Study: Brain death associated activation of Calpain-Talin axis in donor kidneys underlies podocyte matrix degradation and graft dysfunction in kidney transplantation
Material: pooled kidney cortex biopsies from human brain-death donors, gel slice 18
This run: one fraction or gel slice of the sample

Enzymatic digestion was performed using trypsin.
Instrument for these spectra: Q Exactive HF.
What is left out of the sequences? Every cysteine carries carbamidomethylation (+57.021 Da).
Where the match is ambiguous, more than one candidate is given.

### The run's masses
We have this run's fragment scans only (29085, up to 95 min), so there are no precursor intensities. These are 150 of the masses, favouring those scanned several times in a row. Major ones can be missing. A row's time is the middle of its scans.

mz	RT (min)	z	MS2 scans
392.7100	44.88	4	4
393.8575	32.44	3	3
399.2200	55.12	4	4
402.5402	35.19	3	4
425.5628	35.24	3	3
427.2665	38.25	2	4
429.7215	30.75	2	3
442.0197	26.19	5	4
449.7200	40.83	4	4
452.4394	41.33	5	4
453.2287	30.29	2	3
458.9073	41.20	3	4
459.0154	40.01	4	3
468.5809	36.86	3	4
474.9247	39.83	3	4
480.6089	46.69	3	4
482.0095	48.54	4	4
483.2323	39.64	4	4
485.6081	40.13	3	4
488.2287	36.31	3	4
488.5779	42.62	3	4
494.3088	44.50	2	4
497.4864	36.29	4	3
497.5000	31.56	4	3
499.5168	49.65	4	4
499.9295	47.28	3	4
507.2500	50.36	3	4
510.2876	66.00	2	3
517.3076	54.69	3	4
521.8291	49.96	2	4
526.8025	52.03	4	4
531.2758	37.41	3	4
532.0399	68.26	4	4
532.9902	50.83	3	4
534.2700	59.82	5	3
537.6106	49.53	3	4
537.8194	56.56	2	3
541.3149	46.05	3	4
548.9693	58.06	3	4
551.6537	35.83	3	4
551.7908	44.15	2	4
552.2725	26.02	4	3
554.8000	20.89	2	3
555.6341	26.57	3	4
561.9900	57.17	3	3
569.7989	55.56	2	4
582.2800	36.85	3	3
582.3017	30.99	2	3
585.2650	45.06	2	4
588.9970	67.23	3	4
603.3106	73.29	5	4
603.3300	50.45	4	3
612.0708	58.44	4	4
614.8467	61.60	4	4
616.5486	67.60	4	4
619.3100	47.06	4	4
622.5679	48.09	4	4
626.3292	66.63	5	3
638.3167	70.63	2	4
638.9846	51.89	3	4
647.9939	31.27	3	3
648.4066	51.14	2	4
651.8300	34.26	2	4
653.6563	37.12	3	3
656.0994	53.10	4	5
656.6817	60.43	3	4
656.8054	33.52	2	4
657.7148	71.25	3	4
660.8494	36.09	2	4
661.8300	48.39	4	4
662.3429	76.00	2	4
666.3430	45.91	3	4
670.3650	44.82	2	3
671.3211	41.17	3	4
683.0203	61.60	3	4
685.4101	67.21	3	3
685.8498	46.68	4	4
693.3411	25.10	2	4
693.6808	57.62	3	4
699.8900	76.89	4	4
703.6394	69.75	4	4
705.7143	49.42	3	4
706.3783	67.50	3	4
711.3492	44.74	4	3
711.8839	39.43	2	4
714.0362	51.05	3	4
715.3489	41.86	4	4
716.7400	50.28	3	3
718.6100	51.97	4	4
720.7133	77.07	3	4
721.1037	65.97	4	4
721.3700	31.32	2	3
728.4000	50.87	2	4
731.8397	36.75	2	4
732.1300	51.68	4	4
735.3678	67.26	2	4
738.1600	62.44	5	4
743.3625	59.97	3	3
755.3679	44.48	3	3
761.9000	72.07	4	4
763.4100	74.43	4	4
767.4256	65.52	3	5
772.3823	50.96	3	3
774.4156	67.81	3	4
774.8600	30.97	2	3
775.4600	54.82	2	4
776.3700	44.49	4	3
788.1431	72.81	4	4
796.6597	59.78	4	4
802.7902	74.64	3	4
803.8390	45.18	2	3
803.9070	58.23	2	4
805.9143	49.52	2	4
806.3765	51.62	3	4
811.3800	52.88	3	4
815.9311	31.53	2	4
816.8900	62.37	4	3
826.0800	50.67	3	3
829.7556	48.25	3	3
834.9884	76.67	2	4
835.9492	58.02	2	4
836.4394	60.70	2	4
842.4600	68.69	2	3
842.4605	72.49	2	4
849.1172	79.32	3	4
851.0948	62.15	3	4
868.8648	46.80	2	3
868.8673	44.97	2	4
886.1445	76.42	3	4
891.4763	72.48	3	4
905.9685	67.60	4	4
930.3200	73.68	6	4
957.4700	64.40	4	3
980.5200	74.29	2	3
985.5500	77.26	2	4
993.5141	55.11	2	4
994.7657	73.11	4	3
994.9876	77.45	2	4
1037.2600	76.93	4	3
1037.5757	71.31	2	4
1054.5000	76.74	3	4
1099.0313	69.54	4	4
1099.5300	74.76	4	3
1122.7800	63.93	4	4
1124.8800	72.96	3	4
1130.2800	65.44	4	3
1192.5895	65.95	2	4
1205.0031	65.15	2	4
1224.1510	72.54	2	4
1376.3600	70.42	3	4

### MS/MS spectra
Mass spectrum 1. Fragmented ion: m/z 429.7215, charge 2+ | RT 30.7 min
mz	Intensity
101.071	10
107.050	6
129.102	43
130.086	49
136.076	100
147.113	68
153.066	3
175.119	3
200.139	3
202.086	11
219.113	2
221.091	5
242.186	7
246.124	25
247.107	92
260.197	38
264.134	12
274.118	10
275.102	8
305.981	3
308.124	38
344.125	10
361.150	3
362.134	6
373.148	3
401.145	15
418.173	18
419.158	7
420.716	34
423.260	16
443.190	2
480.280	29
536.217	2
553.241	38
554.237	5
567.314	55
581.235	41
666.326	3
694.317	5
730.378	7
First choice: QYSGYLK
Est. probability: 0.99
From: Lysosomal protective protein (CTSA, P10619)
Matched peaks:
101.071,a1
129.102,y1-H2O
130.086,y1-NH3
136.076,immonium Y
147.113,y1
221.091,internal GY
242.186,y2-H2O
260.197,y2
264.134,a2
274.118,b2-H2O
275.102,b2-NH3
308.124,internal YSG
361.150,b3-H2O
362.134,b3-NH3
418.173,b4-H2O
419.158,b4-NH3
420.716,parent-H2O²⁺
423.260,y3
480.280,y4
567.314,y5
581.235,b5-H2O
694.317,b6-H2O
730.378,y6

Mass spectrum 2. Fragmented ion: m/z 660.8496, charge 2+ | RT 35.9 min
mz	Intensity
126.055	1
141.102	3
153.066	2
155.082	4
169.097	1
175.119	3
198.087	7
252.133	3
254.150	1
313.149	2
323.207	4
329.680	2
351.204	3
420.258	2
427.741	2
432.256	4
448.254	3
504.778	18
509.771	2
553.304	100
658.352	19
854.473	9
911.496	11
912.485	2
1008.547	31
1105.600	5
First choice: GSAPPGPVPEGSIR
Est. probability: 0.99
From: Glutathione S-transferase omega-1 (GSTO1, P78417)
Matched peaks:
141.102,internal AP-CO
155.082,internal PG
169.097,internal AP
175.119,y1
198.087,b3-H2O
252.133,internal PPG
254.150,internal GPV
313.149,b4
351.204,internal PGPV
427.741,y8²⁺
432.256,y4
448.254,internal PPGPV
504.778,y10²⁺
553.304,y11²⁺
658.352,y6
854.473,y8
911.496,y9
1008.547,y10
1105.600,y11

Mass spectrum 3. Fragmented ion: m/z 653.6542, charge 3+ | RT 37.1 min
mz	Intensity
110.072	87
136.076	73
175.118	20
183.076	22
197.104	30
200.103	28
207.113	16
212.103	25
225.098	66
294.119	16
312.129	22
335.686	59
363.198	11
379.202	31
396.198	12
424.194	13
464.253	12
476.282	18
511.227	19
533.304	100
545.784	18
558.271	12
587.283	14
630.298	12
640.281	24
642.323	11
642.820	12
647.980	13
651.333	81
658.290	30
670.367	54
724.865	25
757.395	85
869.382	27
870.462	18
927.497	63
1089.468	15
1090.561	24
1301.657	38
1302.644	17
First choice: AQSHSFPNYGLSHGLTSR
Est. probability: 0.99
From: Haloacid dehalogenase-like hydrolase domain-containing protein 3 (HDHD3, Q9BSH5)
Matched peaks:
110.072,immonium H
136.076,immonium Y
175.118,y1
183.076,b2-NH3
197.104,internal SH-CO
200.103,b2
212.103,internal PN
225.098,internal SH
294.119,internal SHS-H2O
312.129,internal SHS
335.686,y6²⁺
363.198,y3
379.202,y7²⁺
396.198,a4
424.194,b4
464.253,y9²⁺
476.282,y4
511.227,b5
533.304,y5
545.784,y10²⁺
587.283,y16³⁺
630.298,a6
640.281,b6-H2O
642.323,y12-H2O²⁺
642.820,y12-NH3²⁺
647.980,parent-NH3³⁺
651.333,y12²⁺
658.290,b6
670.367,y6
724.865,y13²⁺
757.395,y7
869.382,b8
927.497,y9
1089.468,b10
1090.561,y10
1301.657,y12

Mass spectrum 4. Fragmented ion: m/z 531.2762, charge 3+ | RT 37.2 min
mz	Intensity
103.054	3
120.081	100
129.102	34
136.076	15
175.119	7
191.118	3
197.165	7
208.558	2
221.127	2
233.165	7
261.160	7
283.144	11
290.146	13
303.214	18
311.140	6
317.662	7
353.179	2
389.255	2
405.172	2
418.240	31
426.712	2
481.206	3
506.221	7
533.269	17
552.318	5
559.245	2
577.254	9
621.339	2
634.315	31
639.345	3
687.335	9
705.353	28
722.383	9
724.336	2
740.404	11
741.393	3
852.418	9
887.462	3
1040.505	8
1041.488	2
First choice: KLFYSTFATDDRK
Est. probability: 0.99
From: Enoyl-CoA hydratase, mitochondrial (ECHS1, P30084)
Matched peaks:
120.081,immonium F
129.102,y1-H2O
136.076,immonium Y
233.165,internal LF-CO
261.160,internal LF
283.144,internal FY-CO
303.214,y2
311.140,internal FY
317.662,y5²⁺
353.179,y6²⁺
389.255,b3
418.240,y3
426.712,y7²⁺
533.269,y4
552.318,b4
621.339,b5-H2O
634.315,y5
639.345,b5
687.335,y6-H2O
705.353,y6
722.383,b6-H2O
740.404,b6
852.418,y7
887.462,b7
1040.505,y9

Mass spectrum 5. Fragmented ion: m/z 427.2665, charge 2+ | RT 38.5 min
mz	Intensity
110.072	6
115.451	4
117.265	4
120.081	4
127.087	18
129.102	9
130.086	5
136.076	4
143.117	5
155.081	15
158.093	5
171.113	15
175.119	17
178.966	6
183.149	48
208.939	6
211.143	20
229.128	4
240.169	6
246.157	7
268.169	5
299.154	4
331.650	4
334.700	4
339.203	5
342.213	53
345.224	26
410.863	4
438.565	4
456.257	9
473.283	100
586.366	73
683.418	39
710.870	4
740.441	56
First choice: LGPLQVAR
Est. probability: 0.99
From: Electron transfer flavoprotein subunit beta (ETFB, P38117)
Matched peaks:
127.087,internal GP-CO
143.117,a2
155.081,internal GP
158.093,y1-NH3
171.113,b2
175.119,y1
183.149,internal PL-CO
211.143,internal PL
229.128,y2-NH3
240.169,a3
246.157,y2
268.169,b3
339.203,internal PLQ
342.213,y6²⁺
345.224,y3
456.257,y4-NH3
473.283,y4
586.366,y5
683.418,y6
740.441,y7

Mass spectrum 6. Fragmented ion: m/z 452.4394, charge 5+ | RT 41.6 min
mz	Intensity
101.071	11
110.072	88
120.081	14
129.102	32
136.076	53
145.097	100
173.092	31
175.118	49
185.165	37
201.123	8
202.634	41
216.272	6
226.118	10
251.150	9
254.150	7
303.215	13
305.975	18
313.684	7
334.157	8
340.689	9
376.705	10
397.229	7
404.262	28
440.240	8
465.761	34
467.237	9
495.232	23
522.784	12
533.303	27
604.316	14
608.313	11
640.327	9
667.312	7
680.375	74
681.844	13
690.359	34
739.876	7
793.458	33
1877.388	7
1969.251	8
First choice: TANKDHLVTAYNHLFETKR
Est. probability: 0.99
From: Peptidyl-prolyl cis-trans isomerase FKBP3 (FKBP3, Q00688)
Matched peaks:
110.072,immonium H
120.081,immonium F
136.076,immonium Y
145.097,a2
173.092,b2
175.118,y1
201.123,internal VT
202.634,y3²⁺
251.150,internal HL
303.215,y2
334.157,b6²⁺
340.689,y5²⁺
397.229,y6²⁺
404.262,y3
440.240,b8²⁺
465.761,y7²⁺
495.232,internal NKDH
522.784,y8²⁺
533.303,y4
604.316,y9²⁺
667.312,b6
680.375,y5
681.844,y11-NH3²⁺
690.359,y11²⁺
793.458,y6

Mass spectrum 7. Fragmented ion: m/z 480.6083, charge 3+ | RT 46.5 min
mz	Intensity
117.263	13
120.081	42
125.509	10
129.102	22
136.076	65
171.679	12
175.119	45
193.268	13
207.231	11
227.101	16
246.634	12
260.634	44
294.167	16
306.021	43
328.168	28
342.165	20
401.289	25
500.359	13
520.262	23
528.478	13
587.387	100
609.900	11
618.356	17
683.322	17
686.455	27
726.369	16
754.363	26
First choice: RHPEYAVSVLLR
Est. probability: 0.99
From: Albumin (ALB, P02769, Bos taurus), a common contaminant
Matched peaks:
136.076,immonium Y
175.119,y1
227.101,internal PE
260.634,b4²⁺
294.167,b2
342.165,b5²⁺
401.289,y3
500.359,y4
520.262,b4
587.387,y5
683.322,b5
686.455,y6
726.369,a6
754.363,b6

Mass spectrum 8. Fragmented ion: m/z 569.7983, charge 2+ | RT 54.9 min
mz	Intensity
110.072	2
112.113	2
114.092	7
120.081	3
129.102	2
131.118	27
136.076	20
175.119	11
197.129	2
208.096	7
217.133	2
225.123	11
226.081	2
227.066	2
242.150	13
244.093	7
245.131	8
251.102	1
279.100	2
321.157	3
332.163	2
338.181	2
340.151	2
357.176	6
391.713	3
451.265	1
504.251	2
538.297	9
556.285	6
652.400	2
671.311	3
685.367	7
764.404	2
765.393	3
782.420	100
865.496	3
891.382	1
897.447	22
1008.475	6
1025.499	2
First choice: LQDPFSLYR
Est. probability: 0.99
From: Succinate dehydrogenase [ubiquinone] iron-sulfur subunit, mitochondrial (SDHB, P21912)
Matched peaks:
120.081,immonium F
136.076,immonium Y
175.119,y1
225.123,b2-NH3
242.150,b2
244.093,internal QD
321.157,y2-NH3
338.181,y2
340.151,b3-NH3
357.176,b3
391.713,y6²⁺
451.265,y3
504.251,y8-H2O²⁺
538.297,y4
671.311,b6-NH3
685.367,y5
764.404,y6-H2O
765.393,y6-NH3
782.420,y6
897.447,y7
1008.475,y8-NH3
1025.499,y8

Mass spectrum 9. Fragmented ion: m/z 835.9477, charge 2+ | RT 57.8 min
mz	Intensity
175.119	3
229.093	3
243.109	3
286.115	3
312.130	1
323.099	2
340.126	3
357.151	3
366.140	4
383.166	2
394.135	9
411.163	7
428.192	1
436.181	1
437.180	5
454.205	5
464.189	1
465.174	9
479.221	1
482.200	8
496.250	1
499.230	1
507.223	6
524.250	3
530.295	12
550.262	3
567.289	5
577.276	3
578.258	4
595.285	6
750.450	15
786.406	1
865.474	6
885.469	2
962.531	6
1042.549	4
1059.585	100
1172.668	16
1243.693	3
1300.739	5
First choice: AANNGALPPDLSYIVR
Est. probability: 0.99
From: Cytochrome c1, heme protein, mitochondrial (CYC1, P08574)
Matched peaks:
175.119,y1
229.093,internal NN
243.109,internal NGA
286.115,internal NNG
357.151,internal ANNG
411.163,b5-NH3
428.192,b5
482.200,b6-NH3
499.230,b6
530.295,y9²⁺
595.285,b7-NH3
750.450,y6
865.474,y7
962.531,y8
1042.549,y9-NH3
1059.585,y9
1172.668,y10
1243.693,y11
1300.739,y12

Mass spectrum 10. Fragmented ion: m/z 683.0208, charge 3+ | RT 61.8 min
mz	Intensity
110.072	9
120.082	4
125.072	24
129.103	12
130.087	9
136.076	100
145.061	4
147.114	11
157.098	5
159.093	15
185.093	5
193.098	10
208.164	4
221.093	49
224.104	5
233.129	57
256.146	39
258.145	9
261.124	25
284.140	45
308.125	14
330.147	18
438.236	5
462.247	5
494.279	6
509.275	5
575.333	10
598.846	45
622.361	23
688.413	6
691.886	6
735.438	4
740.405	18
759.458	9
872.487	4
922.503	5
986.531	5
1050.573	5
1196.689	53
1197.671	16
First choice: YGSPYPWPLNHILAYQK
Est. probability: 0.99
From: Metaxin-2 (MTX2, O75431)
Matched peaks:
110.072,immonium H
129.103,y1-H2O
130.087,y1-NH3
136.076,immonium Y
145.061,internal GS
147.114,y1
157.098,internal SP-CO
159.093,immonium W
185.093,internal SP
193.098,a2
221.093,b2
233.129,internal PY-CO
256.146,internal PW-CO
258.145,y2-NH3
261.124,internal PY
284.140,internal PW
308.125,b3
438.236,y3
462.247,internal PLNH
494.279,internal PWPL
509.275,y4
575.333,internal PLNHI
598.846,y10²⁺
622.361,y5
688.413,internal PLNHIL
691.886,y11²⁺
735.438,y6
740.405,y12²⁺
1196.689,y10

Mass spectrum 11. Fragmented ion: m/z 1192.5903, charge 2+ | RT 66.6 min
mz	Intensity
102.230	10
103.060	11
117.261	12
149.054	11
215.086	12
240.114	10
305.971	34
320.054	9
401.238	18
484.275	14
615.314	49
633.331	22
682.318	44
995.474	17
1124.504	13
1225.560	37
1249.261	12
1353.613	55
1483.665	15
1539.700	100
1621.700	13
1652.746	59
First choice: MTVSTLVLGEGATEAEISMTSTR
Est. probability: 0.90
From: Protein AMBP (AMBP, P02760)
Matched peaks:
215.086,b2-H2O
401.238,internal VSTL
615.314,b6-H2O
633.331,b6
682.318,y6
995.474,y9
1124.504,y10
1225.560,y11
1353.613,y13
1539.700,y15
1652.746,y16

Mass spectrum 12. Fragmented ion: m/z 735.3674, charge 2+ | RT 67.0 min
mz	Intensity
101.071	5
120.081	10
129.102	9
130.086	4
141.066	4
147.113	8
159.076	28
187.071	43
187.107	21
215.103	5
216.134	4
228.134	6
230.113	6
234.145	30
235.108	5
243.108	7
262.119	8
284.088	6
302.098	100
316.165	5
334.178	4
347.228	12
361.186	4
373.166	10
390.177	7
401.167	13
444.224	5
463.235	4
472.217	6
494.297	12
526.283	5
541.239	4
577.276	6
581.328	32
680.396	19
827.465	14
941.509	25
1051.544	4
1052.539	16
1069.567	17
First choice: DADVQNFVSFISK
Est. probability: 0.99
From: Enoyl-CoA delta isomerase 1, mitochondrial (ECI1, P42126)
Matched peaks:
101.071,immonium Q
120.081,immonium F
129.102,y1-H2O
130.086,y1-NH3
147.113,y1
159.076,a2
187.071,b2
187.107,internal VS
215.103,internal DV
216.134,y2-H2O
228.134,internal VQ
234.145,y2
235.108,internal SF
243.108,internal QN
262.119,internal NF
284.088,b3-H2O
302.098,b3
316.165,internal FVS-H2O
334.178,internal FVS
347.228,y3
361.186,internal NFV
390.177,internal QNF
401.167,b4
494.297,y4
526.283,y9-H2O²⁺
581.328,y5
680.396,y6
827.465,y7
941.509,y8
1052.539,y9-NH3
1069.567,y9

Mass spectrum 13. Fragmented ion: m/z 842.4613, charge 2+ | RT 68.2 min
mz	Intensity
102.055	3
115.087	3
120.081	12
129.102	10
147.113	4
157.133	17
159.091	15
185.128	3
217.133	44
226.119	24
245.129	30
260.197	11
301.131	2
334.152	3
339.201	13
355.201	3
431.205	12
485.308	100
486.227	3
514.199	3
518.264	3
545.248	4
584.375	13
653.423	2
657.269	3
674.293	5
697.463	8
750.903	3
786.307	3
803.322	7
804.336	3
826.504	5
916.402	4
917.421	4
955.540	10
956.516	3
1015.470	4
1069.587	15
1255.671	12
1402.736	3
First choice: ALPFWNEEIVPQIK
Est. probability: 0.99
From: Phosphoglycerate mutase 1 (PGAM1, P18669) (or a close relative)
Matched peaks:
102.055,immonium E
120.081,immonium F
129.102,y1-H2O
147.113,y1
157.133,a2
159.091,immonium W
185.128,b2
217.133,internal PF-CO
226.119,internal PQ
245.129,internal PF
260.197,y2
301.131,internal WN
334.152,internal FW
339.201,internal PQI
431.205,internal PFW
485.308,y4
545.248,internal PFWN
584.375,y5
674.293,internal PFWNE
697.463,y6
826.504,y7
955.540,y8
1069.587,y9
1255.671,y10
1402.736,y11

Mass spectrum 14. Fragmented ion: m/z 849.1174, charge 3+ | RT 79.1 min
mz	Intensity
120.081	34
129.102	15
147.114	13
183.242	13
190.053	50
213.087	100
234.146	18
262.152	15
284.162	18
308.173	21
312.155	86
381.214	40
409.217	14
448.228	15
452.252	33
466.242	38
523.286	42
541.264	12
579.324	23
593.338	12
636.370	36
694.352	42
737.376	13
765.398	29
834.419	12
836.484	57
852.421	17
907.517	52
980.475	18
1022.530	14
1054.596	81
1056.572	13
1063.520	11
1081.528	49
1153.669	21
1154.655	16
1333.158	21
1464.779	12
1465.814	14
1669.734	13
First choice: GIHSAIDASQTPDVVFASILAAFSK
Est. probability: 0.99
From: Adenylate kinase 2, mitochondrial (AK2, P54819)
Matched peaks:
120.081,immonium F
129.102,y1-H2O
147.114,y1
213.087,internal PD
234.146,y2
262.152,y5²⁺
308.173,b3
312.155,internal PDV
381.214,y3
409.217,internal IHSA
448.228,b5-H2O
452.252,y4
466.242,b5
523.286,y5
541.264,b11²⁺
579.324,b6
636.370,y6
694.352,b7
737.376,b15-H2O²⁺
765.398,b8
834.419,b9-H2O
836.484,y8
852.421,b9
907.517,y9
980.475,b10
1054.596,y10
1063.520,b11-H2O
1081.528,b11
1153.669,y11

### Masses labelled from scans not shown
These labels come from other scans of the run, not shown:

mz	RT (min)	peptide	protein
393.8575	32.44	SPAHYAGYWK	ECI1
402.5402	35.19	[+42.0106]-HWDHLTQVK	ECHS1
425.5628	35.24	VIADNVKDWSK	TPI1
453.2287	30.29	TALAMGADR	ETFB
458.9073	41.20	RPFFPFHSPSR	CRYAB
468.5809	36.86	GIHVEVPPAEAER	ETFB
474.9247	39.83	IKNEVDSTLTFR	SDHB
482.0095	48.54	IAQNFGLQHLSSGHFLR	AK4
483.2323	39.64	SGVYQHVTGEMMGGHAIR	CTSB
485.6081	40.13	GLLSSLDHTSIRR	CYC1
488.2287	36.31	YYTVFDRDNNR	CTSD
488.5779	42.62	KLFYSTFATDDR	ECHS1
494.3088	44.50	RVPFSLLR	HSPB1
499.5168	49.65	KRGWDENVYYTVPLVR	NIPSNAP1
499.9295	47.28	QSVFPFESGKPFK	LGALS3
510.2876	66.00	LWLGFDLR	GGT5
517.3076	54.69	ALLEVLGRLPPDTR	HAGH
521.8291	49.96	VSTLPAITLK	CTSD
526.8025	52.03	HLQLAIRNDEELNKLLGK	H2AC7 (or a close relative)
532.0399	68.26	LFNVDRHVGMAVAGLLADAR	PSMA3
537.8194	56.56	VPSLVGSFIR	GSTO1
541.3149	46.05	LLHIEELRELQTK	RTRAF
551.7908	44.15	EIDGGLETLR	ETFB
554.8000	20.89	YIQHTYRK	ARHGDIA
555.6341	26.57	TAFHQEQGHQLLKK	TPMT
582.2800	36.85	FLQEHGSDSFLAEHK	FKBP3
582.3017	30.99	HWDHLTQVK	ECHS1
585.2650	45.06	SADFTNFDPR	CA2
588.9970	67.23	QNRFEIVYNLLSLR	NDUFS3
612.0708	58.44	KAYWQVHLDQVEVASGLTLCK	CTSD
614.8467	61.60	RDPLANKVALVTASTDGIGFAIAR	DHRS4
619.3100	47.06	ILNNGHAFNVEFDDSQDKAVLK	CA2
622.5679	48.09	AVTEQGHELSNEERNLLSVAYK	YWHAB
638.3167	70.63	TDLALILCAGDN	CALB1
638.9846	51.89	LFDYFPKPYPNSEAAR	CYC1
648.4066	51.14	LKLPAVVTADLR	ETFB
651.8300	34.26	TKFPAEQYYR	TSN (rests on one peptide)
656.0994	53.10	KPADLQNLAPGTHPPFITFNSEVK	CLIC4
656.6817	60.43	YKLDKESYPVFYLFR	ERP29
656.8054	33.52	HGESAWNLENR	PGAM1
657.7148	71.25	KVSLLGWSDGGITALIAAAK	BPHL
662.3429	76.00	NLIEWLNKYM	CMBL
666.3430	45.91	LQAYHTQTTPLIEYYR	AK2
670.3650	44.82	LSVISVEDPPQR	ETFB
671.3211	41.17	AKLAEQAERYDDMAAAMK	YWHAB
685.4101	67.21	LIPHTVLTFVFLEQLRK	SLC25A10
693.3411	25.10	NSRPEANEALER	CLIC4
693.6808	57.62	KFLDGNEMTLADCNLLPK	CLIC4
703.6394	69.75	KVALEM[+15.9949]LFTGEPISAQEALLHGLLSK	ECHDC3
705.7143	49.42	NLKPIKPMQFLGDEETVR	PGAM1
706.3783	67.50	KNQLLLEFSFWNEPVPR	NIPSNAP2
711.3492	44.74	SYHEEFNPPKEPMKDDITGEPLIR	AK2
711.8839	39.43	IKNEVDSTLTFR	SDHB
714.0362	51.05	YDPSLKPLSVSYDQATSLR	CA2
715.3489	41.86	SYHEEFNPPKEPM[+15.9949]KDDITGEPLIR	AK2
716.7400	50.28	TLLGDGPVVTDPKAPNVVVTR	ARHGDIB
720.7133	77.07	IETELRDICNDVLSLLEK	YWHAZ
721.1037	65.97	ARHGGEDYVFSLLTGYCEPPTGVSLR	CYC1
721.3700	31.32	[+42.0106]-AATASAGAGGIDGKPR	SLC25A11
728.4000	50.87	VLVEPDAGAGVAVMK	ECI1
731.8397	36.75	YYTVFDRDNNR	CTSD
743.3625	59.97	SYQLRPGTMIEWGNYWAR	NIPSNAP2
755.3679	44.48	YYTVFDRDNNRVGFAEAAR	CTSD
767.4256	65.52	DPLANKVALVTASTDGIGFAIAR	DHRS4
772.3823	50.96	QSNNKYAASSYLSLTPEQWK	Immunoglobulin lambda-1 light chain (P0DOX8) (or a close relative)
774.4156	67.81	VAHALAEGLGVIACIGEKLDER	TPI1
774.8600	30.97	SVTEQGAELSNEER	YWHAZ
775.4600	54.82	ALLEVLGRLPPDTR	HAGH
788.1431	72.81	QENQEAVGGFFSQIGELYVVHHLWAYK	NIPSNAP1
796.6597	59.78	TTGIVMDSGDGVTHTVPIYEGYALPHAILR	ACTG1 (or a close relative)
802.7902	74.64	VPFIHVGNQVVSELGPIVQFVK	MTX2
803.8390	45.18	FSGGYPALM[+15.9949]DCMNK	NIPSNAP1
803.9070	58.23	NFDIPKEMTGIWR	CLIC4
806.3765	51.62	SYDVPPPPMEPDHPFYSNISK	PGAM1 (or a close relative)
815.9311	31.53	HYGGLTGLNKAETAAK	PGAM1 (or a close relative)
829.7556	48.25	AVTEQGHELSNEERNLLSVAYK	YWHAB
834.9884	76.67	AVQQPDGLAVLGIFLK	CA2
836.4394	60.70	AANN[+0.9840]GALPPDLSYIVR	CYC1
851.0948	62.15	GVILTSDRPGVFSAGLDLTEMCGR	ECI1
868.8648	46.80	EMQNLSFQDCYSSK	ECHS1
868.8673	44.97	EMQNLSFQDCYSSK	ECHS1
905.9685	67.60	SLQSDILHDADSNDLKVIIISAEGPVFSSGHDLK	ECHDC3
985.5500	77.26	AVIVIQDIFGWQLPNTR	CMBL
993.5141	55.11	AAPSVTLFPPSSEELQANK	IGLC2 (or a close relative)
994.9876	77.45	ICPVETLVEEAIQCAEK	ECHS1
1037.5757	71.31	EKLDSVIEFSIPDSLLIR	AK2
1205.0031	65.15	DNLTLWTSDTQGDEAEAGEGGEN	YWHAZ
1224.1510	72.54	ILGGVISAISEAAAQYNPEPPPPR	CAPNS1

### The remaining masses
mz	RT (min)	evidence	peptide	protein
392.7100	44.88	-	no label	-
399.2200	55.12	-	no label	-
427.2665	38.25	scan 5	LGPLQVAR	ETFB
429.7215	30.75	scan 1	QYSGYLK	CTSA
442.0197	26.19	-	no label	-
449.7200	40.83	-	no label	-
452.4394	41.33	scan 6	TANKDHLVTAYNHLFETKR	FKBP3
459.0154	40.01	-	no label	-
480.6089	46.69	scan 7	RHPEYAVSVLLR	ALB of Bos taurus, a contaminant
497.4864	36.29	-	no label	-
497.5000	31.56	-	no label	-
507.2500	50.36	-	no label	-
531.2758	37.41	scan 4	KLFYSTFATDDRK	ECHS1
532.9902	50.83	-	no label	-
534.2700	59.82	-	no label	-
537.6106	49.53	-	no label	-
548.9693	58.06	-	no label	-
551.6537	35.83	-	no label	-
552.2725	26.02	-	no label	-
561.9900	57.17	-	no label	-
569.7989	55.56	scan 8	LQDPFSLYR	SDHB
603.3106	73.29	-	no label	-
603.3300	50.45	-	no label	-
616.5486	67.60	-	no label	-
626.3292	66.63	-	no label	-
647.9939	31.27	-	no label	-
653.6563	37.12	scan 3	AQSHSFPNYGLSHGLTSR	HDHD3
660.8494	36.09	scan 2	GSAPPGPVPEGSIR	GSTO1
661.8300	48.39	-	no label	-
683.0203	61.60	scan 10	YGSPYPWPLNHILAYQK	MTX2
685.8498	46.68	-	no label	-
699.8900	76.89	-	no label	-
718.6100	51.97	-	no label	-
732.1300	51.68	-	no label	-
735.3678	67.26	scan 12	DADVQNFVSFISK	ECI1
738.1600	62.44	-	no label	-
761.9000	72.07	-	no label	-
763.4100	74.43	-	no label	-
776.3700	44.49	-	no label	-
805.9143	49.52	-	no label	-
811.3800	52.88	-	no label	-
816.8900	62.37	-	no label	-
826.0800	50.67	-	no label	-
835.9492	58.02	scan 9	AANNGALPPDLSYIVR	CYC1
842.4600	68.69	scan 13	ALPFWNEEIVPQIK	PGAM1 (or a close relative)
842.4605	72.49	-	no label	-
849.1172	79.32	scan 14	GIHSAIDASQTPDVVFASILAAFSK	AK2
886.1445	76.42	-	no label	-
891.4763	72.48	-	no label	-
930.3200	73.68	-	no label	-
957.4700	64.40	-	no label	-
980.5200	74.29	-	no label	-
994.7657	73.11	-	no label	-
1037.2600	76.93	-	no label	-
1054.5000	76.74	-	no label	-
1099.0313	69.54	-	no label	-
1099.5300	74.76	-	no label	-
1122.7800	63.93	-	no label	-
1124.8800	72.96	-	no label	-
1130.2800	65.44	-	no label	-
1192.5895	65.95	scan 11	MTVSTLVLGEGATEAEISMTSTR	AMBP
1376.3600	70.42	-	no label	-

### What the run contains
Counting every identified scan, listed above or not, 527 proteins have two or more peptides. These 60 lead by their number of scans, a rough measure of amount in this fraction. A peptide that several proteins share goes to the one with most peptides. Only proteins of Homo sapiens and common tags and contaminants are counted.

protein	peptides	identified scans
Enoyl-CoA hydratase, mitochondrial (ECHS1, P30084)	40	406
Electron transfer flavoprotein subunit beta (ETFB, P38117)	34	156
Adenylate kinase 2, mitochondrial (AK2, P54819)	30	152
Phosphoglycerate mutase 1 (PGAM1, P18669)	26	136
Protein NipSnap homolog 1 (NIPSNAP1, Q9BPW8)	26	96
Carbonic anhydrase 2 (CA2, P00918)	27	95
Cathepsin D (CTSD, P07339)	27	89
Dehydrogenase/reductase SDR family member 4 (DHRS4, Q9BTZ2)	21	89
Serine hydrolase BPHL (BPHL, Q86WA6)	23	87
Triosephosphate isomerase (TPI1, P60174)	29	84
Chloride intracellular channel protein 4 (CLIC4, Q9Y696)	25	84
14-3-3 protein zeta/delta (YWHAZ, P63104)	31	78
Succinate dehydrogenase [ubiquinone] iron-sulfur subunit, mitochondrial (SDHB, P21912)	26	75
Enoyl-CoA hydratase domain-containing protein 3, mitochondrial (ECHDC3, Q96DC8)	23	70
Calbindin (CALB1, P05937)	27	64
Actin, cytoplasmic 2 (ACTG1, P63261)	28	57
Glutathione S-transferase omega-1 (GSTO1, P78417)	26	55
Carboxymethylenebutenolidase homolog (CMBL, Q96DG6)	26	54
Heat shock protein beta-1 (HSPB1, P04792)	22	52
14-3-3 protein beta/alpha (YWHAB, P31946)	21	52
Calpain small subunit 1 (CAPNS1, P04632)	19	51
Cytochrome c1, heme protein, mitochondrial (CYC1, P08574)	17	49
Mitochondrial dicarboxylate carrier (SLC25A10, Q9UBX3)	22	47
Endoplasmic reticulum resident protein 29 (ERP29, P30040)	22	47
Proteasome subunit alpha type-7 (PSMA7, O14818)	19	45
Adenylate kinase 4, mitochondrial (AK4, P27144)	17	44
Glutathione S-transferase A1 (GSTA1, P08263)	15	43
Enoyl-CoA delta isomerase 1, mitochondrial (ECI1, P42126)	12	43
Methylglutaconyl-CoA hydratase, mitochondrial (AUH, Q13825)	26	42
Rho GDP-dissociation inhibitor 1 (ARHGDIA, P52565)	17	42
14-3-3 protein gamma (YWHAG, P61981)	18	40
14-3-3 protein theta (YWHAQ, P27348)	22	39
L-xylulose reductase (DCXR, Q7Z4W1)	20	39
NADH dehydrogenase [ubiquinone] iron-sulfur protein 3, mitochondrial (NDUFS3, O75489)	19	39
Albumin (ALB, P02769, Bos taurus), a common contaminant	24	38
Proteasome subunit alpha type-3 (PSMA3, P25788)	19	35
GTP-binding nuclear protein Ran (RAN, P62826)	16	35
ATP synthase F(1) complex subunit alpha, mitochondrial (ATP5F1A, P25705)	27	34
B-cell receptor-associated protein 31 (BCAP31, P51572)	22	33
Keratin, type II cytoskeletal 1 (KRT1, P04264), a common contaminant	28	32
Peptidyl-prolyl cis-trans isomerase FKBP3 (FKBP3, Q00688)	19	32
MICOS complex subunit MIC19 (CHCHD3, Q9NX63)	23	31
Metaxin-2 (MTX2, O75431)	17	30
6-phosphogluconolactonase (PGLS, O95336)	17	29
Sepiapterin reductase (SPR, P35270)	16	29
Cathepsin B (CTSB, P07858)	13	29
Keratin, type I cytoskeletal 10 (KRT10, P13645), a common contaminant	22	28
Protein NipSnap homolog 2 (NIPSNAP2, O75323)	16	28
Hydroxyacylglutathione hydrolase, mitochondrial (HAGH, Q16775)	17	27
Phenazine biosynthesis-like domain-containing protein (PBLD, P30039)	15	27
Keratin, type II cytoskeletal 2 epidermal (KRT2, P35908), a common contaminant	21	26
Pyridoxine-5'-phosphate oxidase (PNPO, Q9NVS9)	17	26
Calcyclin-binding protein (CACYBP, Q9HB71)	16	26
Haloacid dehalogenase-like hydrolase domain-containing protein 3 (HDHD3, Q9BSH5)	15	26
Vesicle-associated membrane protein-associated protein B/C (VAPB, O95292)	19	24
14-3-3 protein eta (YWHAH, Q04917)	17	24
Thiopurine S-methyltransferase (TPMT, P51580)	17	24
60 kDa heat shock protein, mitochondrial (HSPD1, P10809)	19	23
Beta-hexosaminidase subunit beta (HEXB, P07686)	18	23
Tricarboxylate transport protein, mitochondrial (SLC25A1, P53007)	16	23